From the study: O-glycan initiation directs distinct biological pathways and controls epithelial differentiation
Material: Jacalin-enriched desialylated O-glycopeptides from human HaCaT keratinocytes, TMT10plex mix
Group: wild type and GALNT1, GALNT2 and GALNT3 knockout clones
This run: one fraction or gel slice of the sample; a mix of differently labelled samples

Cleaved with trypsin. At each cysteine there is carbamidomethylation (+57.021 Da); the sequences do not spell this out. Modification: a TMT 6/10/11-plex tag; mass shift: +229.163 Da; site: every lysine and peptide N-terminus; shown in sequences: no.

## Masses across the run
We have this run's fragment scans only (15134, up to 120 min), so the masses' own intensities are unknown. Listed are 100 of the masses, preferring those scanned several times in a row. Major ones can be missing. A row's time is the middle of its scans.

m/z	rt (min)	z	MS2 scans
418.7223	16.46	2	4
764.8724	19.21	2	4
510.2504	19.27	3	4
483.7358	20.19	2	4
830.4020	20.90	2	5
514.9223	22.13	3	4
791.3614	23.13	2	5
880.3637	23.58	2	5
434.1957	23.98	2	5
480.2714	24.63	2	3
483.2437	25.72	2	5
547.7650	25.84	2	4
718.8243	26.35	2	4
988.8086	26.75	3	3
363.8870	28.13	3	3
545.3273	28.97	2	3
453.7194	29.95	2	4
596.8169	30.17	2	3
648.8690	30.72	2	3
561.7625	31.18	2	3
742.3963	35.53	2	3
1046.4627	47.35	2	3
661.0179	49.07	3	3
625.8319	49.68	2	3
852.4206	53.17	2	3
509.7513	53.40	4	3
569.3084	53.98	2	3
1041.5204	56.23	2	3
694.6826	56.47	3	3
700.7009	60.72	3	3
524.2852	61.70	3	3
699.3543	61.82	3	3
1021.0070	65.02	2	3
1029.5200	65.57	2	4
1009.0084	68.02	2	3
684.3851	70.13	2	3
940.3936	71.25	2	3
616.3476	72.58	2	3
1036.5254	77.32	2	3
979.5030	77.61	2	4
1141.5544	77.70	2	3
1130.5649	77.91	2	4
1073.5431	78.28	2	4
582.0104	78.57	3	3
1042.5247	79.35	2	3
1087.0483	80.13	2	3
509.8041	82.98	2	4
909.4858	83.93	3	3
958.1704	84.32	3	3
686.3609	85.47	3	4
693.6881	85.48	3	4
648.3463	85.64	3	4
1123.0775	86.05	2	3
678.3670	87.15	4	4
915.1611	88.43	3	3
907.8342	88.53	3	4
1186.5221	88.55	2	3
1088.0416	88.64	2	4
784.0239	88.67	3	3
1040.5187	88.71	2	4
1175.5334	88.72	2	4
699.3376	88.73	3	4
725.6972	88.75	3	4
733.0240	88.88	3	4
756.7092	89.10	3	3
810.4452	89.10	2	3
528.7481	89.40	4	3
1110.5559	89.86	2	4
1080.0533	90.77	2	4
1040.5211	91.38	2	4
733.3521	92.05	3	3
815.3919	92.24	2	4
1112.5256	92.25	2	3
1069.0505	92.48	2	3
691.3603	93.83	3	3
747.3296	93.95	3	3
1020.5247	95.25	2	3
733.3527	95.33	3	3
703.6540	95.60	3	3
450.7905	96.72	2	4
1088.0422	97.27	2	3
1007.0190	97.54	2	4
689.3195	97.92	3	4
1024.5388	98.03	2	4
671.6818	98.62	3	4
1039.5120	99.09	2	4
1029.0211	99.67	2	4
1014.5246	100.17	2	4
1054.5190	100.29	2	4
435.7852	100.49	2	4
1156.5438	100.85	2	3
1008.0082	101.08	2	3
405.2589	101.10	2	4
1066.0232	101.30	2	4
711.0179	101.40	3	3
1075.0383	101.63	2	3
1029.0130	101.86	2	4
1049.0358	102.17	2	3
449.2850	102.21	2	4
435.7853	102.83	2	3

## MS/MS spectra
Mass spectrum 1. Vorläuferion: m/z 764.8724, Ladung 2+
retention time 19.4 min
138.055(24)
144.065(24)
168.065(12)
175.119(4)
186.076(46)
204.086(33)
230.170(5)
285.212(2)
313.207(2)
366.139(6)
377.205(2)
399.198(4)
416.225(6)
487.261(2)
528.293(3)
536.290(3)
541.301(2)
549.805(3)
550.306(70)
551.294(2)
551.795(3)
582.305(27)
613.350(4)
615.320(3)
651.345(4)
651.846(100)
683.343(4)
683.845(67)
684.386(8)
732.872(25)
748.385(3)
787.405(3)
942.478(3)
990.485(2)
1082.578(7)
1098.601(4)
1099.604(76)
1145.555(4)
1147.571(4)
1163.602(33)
Fragment assignments: 175.119 (y1), 416.225 (y4), 487.261 (y5), 615.320 (y6), 787.405 (y8), 377.205 (b1), 748.385 (b5), 399.198 (y4-NH3), 613.350 (b4-CH4SO), 684.386 (b5-CH4SO), 138.055 (oxonium HexNAc fragment), 144.065 (oxonium HexNAc fragment), 168.065 (oxonium HexNAc-2H2O), 186.076 (oxonium HexNAc-H2O), 204.086 (oxonium HexNAc), 366.139 (oxonium HexHexNAc), 582.305 (Y0^2+), 683.845 (Y1^2+), 1163.602 (Y0), 732.872 (precursor-CH4SO^2+), 230.170 (cleaved tag)
Candidate peptides:
1) M(ox)ATQAPGSR + O-linked sugar of composition HexNAc1Hex1 (+365.132 Da) (site open) (strong, 90%)
From: Ephrin-B1 (EFNB1, P98172)

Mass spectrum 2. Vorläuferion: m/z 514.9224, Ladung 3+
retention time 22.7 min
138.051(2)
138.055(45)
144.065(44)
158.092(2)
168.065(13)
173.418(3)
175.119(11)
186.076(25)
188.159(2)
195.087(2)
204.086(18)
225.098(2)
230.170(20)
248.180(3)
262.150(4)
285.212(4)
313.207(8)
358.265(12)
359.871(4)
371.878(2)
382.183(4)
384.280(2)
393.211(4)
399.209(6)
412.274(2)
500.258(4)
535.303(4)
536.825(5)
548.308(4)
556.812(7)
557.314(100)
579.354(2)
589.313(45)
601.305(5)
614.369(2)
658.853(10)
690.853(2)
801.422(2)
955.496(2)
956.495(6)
Fragment assignments: 175.119 (y1), 262.150 (y2), 399.209 (y3), 500.258 (y4), 601.305 (y5), 801.422 (y7), 158.092 (y1-NH3), 382.183 (y3-NH3), 412.274 (b2-CH4SO), 614.369 (b4-CH4SO), 138.055 (oxonium HexNAc fragment), 144.065 (oxonium HexNAc fragment), 168.065 (oxonium HexNAc-2H2O), 186.076 (oxonium HexNAc-H2O), 204.086 (oxonium HexNAc), 393.211 (Y0^3+), 589.313 (Y0^2+), 690.853 (Y1^2+), 225.098 (int. HS), 230.170 (cleaved tag)
Candidate peptides:
1) M(ox)VTTTHSR with O-linked sugar of composition HexNAc1Hex1 (+365.132 Da); the site is not settled (strong, 90%)
From: Dermatan-sulfate epimerase (DSE, Q9UL01)

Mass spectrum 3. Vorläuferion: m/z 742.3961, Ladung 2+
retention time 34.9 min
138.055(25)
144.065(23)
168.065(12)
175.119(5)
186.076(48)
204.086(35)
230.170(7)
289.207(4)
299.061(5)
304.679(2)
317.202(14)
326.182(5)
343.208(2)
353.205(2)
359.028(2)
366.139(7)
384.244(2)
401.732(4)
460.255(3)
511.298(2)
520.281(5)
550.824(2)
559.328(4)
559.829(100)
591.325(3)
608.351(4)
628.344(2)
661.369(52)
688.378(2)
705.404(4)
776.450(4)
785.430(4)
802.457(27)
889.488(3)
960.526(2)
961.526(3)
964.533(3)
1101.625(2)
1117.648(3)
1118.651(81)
Fragment assignments: 175.119 (y1), 343.208 (y3), 304.679 (y6^2+), 353.205 (y7^2+), 802.457 (y8), 401.732 (y8^2+), 317.202 (b1), 776.450 (b6), 326.182 (y3-NH3), 591.325 (y6-NH3), 688.378 (y7-NH3), 785.430 (y8-NH3), 289.207 (a1), 138.055 (oxonium HexNAc fragment), 144.065 (oxonium HexNAc fragment), 168.065 (oxonium HexNAc-2H2O), 186.076 (oxonium HexNAc-H2O), 204.086 (oxonium HexNAc), 366.139 (oxonium HexHexNAc), 559.829 (Y0^2+), 661.369 (Y1^2+), 1118.651 (Y0), 460.255 (int. PPPPA), 230.170 (cleaved tag)
Candidate peptides:
1) S(O-HexNAc1Hex1)PPPPAPAR (strong, 90%)
From: Beta-1,3-galactosyltransferase 6 (B3GALT6, Q96L58)

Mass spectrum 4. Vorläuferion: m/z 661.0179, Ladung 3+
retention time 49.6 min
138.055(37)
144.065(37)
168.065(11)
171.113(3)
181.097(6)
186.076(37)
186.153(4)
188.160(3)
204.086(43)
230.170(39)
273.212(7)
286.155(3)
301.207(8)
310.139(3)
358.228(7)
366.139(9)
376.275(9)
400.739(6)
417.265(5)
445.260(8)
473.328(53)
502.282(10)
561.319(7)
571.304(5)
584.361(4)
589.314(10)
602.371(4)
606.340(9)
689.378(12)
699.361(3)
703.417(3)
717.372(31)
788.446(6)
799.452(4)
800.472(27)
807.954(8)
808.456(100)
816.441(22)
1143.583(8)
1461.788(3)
Fragment assignments: 376.275 (y1), 473.328 (y2), 602.371 (y3), 703.417 (y4), 800.472 (y5), 400.739 (y5^2+), 301.207 (b1), 358.228 (b2), 445.260 (b3), 502.282 (b4), 589.314 (b5), 717.372 (b6), 816.441 (b7), 1143.583 (b10), 584.361 (y3-H2O), 571.304 (b5-H2O), 699.361 (b6-H2O), 273.212 (a1), 417.265 (a3), 561.319 (a5), 689.378 (a6), 788.446 (a7), 138.055 (oxonium HexNAc fragment), 144.065 (oxonium HexNAc fragment), 168.065 (oxonium HexNAc-2H2O), 186.076 (oxonium HexNAc-H2O), 204.086 (oxonium HexNAc), 366.139 (oxonium HexHexNAc), 808.456 (Y0^2+), 230.170 (cleaved tag)
Candidate peptides:
1) AGSGSQVPTEPK with O-linked sugar of composition HexNAc1Hex1 (+365.132 Da); the site is not settled (strong, 90%)
From: Syndecan-4 (SDC4, P31431)

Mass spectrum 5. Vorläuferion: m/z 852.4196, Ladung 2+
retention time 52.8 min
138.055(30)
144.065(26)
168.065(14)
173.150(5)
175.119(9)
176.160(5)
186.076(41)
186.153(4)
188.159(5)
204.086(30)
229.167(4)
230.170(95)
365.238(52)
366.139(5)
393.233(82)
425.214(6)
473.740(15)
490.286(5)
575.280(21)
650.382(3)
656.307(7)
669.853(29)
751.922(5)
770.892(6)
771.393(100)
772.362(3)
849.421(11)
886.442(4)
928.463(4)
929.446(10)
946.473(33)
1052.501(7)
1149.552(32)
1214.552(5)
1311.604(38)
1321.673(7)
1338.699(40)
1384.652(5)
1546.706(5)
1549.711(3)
Fragment assignments: 175.119 (y1), 849.421 (y8), 425.214 (y8^2+), 473.740 (y9^2+), 393.233 (b1), 490.286 (b2), 946.473 (b7), 928.463 (b7-H2O), 365.238 (a1), 138.055 (oxonium HexNAc fragment), 144.065 (oxonium HexNAc fragment), 168.065 (oxonium HexNAc-2H2O), 186.076 (oxonium HexNAc-H2O), 204.086 (oxonium HexNAc), 366.139 (oxonium HexHexNAc), 669.853 (Y0^2+), 771.393 (Y1^2+), 1338.699 (Y0), 230.170 (cleaved tag)
Candidate peptides:
1) YPPGSSQAFR, carrying O-linked sugar of composition HexNAc1Hex1 (+365.132 Da) at an undetermined site (strong, 90%)
From: Beta-1,4-galactosyltransferase 3 (B4GALT3, O60512)

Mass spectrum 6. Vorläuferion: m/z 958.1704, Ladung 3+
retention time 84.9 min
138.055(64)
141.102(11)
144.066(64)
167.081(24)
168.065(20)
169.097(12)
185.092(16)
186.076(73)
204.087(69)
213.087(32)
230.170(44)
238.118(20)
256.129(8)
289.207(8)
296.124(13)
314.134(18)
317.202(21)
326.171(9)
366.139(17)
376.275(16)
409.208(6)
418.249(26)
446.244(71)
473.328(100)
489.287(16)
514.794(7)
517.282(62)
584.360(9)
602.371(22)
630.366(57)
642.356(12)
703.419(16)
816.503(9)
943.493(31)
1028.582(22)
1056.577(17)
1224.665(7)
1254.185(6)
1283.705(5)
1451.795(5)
Fragment assignments: 376.275 (y1), 473.328 (y2), 602.371 (y3), 703.419 (y4), 816.503 (y5), 1028.582 (y7), 514.794 (y7^2+), 1283.705 (y10), 642.356 (y10^2+), 1451.795 (y12), 317.202 (b1), 446.244 (b2), 517.282 (b3), 630.366 (b4), 943.493 (b7), 1056.577 (b8), 1224.665 (b10), 584.360 (y3-H2O), 289.207 (a1), 418.249 (a2), 489.287 (a3), 138.055 (oxonium HexNAc fragment), 144.066 (oxonium HexNAc fragment), 168.065 (oxonium HexNAc-2H2O), 186.076 (oxonium HexNAc-H2O), 204.087 (oxonium HexNAc), 366.139 (oxonium HexHexNAc), 1254.185 (Y0^2+), 141.102 (int. PA-CO), 167.081 (int. PS-H2O), 169.097 (int. PA), 185.092 (int. PS), 213.087 (int. PD), 238.118 (int. APS-H2O), 256.129 (int. APS), 296.124 (int. PTD-H2O), 314.134 (int. PTD), 326.171 (int. DLP), 230.170 (cleaved tag)
Candidate peptides:
1) SEALPTDLPAPSAPDLTEPK, carrying O-linked sugar of composition HexNAc1Hex1 (+365.132 Da) at an undetermined site (strong, 90%)
From: Glucosidase 2 subunit beta (PRKCSH, P14314)

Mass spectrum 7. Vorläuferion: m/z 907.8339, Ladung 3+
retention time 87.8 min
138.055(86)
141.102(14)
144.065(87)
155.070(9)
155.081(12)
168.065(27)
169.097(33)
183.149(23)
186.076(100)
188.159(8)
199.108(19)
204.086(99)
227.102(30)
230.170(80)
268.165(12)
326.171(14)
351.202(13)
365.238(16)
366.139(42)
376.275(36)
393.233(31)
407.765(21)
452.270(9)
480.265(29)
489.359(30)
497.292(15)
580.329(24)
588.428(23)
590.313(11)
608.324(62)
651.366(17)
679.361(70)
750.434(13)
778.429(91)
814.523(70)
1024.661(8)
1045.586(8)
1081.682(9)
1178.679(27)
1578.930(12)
Fragment assignments: 376.275 (y1), 489.359 (y2), 588.428 (y3), 814.523 (y5), 407.765 (y5^2+), 1024.661 (y7), 1081.682 (y8), 1578.930 (y13), 393.233 (b1), 480.265 (b2), 608.324 (b3), 679.361 (b4), 778.429 (b5), 1045.586 (b8), 590.313 (b3-H2O), 365.238 (a1), 452.270 (a2), 580.329 (a3), 651.366 (a4), 750.434 (a5), 138.055 (oxonium HexNAc fragment), 144.065 (oxonium HexNAc fragment), 168.065 (oxonium HexNAc-2H2O), 186.076 (oxonium HexNAc-H2O), 204.086 (oxonium HexNAc), 366.139 (oxonium HexHexNAc), 1178.679 (Y0^2+), 141.102 (int. PA-CO), 155.081 (int. GP), 169.097 (int. PA), 199.108 (int. PE-CO), 227.102 (int. PE), 268.165 (int. AVP), 326.171 (int. PEV), 230.170 (cleaved tag)
Candidate peptides:
1) YSQAVPAVTEGPIPEVLK + O-linked sugar of composition HexNAc1Hex1 (+365.132 Da) (site open) (strong, 90%)
From: Cathepsin D (CTSD, P07339)

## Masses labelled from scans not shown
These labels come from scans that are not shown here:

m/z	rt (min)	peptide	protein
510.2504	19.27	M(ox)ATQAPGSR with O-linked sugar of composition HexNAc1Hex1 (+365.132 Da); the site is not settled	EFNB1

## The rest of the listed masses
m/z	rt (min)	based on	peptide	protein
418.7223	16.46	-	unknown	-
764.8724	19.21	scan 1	M(ox)ATQAPGSR plus O-linked sugar of composition HexNAc1Hex1 (+365.132 Da), site not determined	EFNB1
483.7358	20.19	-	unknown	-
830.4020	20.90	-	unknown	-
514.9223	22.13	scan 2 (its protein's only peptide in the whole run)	M(ox)VTTTHSR plus O-linked sugar of composition HexNAc1Hex1 (+365.132 Da), site not determined	DSE (rests on one peptide)
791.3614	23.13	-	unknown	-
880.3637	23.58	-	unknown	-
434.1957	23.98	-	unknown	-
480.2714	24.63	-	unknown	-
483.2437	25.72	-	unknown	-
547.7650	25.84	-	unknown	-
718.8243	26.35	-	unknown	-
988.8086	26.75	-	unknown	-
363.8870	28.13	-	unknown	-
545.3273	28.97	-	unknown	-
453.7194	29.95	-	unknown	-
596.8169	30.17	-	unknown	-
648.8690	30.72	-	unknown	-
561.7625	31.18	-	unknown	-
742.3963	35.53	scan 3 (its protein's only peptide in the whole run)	S(O-HexNAc1Hex1)PPPPAPAR	B3GALT6 (rests on one peptide)
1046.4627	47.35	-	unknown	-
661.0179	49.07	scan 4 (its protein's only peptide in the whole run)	AGSGSQVPTEPK plus O-linked sugar of composition HexNAc1Hex1 (+365.132 Da), site not determined	SDC4 (rests on one peptide)
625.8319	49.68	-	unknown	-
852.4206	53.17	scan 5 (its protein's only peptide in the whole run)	YPPGSSQAFR plus O-linked sugar of composition HexNAc1Hex1 (+365.132 Da), site not determined	B4GALT3 (rests on one peptide)
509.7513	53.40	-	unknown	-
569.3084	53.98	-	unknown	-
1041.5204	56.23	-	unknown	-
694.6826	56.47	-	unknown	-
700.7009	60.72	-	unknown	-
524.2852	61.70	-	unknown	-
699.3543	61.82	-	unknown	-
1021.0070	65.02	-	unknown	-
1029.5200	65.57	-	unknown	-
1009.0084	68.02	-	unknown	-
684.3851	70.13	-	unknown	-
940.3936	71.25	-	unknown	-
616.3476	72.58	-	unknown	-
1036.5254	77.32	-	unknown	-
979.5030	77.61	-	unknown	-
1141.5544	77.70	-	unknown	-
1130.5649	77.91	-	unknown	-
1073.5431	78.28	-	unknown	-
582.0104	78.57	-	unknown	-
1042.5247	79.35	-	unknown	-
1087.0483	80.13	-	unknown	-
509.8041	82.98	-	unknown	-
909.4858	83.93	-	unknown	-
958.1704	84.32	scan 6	SEALPTDLPAPSAPDLTEPK with O-linked sugar of composition HexNAc1Hex1 (+365.132 Da) (unlocalised)	PRKCSH
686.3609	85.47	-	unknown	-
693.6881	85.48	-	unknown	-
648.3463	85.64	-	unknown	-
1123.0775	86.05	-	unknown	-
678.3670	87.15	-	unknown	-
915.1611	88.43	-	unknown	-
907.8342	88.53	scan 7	YSQAVPAVTEGPIPEVLK with O-linked sugar of composition HexNAc1Hex1 (+365.132 Da); the site is not settled	CTSD
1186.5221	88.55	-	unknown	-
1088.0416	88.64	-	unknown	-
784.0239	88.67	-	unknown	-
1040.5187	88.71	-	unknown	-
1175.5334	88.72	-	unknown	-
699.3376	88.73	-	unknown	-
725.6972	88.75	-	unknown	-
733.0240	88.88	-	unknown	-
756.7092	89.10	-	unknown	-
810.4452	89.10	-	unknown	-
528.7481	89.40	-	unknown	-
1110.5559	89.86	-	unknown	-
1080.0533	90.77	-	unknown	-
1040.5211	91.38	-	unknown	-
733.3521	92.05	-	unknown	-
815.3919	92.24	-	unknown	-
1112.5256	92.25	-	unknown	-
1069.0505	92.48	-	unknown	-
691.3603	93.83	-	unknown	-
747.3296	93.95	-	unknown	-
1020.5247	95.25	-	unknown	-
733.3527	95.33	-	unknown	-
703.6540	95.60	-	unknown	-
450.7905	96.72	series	likely an ethoxylated polymer, in a series 44.026 Da apart in neutral mass	-
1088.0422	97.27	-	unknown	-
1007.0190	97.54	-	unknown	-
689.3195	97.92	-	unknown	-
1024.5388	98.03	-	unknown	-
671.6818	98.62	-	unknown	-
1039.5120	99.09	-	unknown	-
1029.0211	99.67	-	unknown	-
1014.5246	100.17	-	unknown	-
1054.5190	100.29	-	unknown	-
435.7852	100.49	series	likely an ethoxylated polymer, in a series 44.026 Da apart in neutral mass	-
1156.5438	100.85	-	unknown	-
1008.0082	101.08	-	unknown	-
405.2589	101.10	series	likely an ethoxylated polymer, in a series 44.026 Da apart in neutral mass	-
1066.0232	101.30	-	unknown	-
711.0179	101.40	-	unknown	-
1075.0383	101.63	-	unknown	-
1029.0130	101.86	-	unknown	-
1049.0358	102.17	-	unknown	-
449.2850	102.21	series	likely an ethoxylated polymer, in a series 44.026 Da apart in neutral mass	-
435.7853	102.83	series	likely an ethoxylated polymer, in a series 44.026 Da apart in neutral mass	-

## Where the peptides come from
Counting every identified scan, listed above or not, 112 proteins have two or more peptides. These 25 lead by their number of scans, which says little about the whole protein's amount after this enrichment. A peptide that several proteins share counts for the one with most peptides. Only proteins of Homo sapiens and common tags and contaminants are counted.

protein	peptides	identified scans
Keratin, type II cytoskeletal 8 (KRT8, P05787)	12	26
Keratin, type II cytoskeletal 5 (KRT5, P13647)	15	19
Keratin, type II cytoskeletal 7 (KRT7, P08729)	11	18
Polypeptide N-acetylgalactosaminyltransferase 5 (GALNT5, Q7Z7M9)	9	18
Neuroblast differentiation-associated protein AHNAK (AHNAK, Q09666)	15	16
Annexin A2 (ANXA2, P07355)	12	16
Glucosidase 2 subunit beta (PRKCSH, P14314)	2	16
Endoplasmic reticulum chaperone BiP (HSPA5, P11021)	10	15
Keratin, type I cytoskeletal 14 (KRT14, P02533)	11	14
Desmoglein-3 (DSG3, P32926)	2	14
Serine protease 1 (PRSS1, P00760, Bos taurus), a common contaminant	6	12
Ephrin-B1 (EFNB1, P98172)	2	12
Heat shock cognate 71 kDa protein (HSPA8, P11142)	10	11
Prelamin-A/C (LMNA, P02545)	9	11
Actin, cytoplasmic 2 (ACTG1, P63261) (or a close relative)	8	11
Histone H2B type 1-D (H2BC5, P58876) (or a close relative)	6	9
60 kDa heat shock protein, mitochondrial (HSPD1, P10809)	6	9
Trans-Golgi network integral membrane protein 2 (TGOLN2, O43493)	6	9
Cathepsin D (CTSD, P07339)	3	9
Protein disulfide-isomerase A3 (PDIA3, P30101)	7	8
Golgi membrane protein 1 (GOLM1, Q8NBJ4)	5	8
Solute carrier family 38 member 10 (SLC38A10, Q9HBR0)	3	8
Plectin (PLEC, Q15149)	7	7
Keratin, type I cytoskeletal 19 (KRT19, P08727)	7	7
Peptidyl-prolyl cis-trans isomerase B (PPIB, P23284)	6	7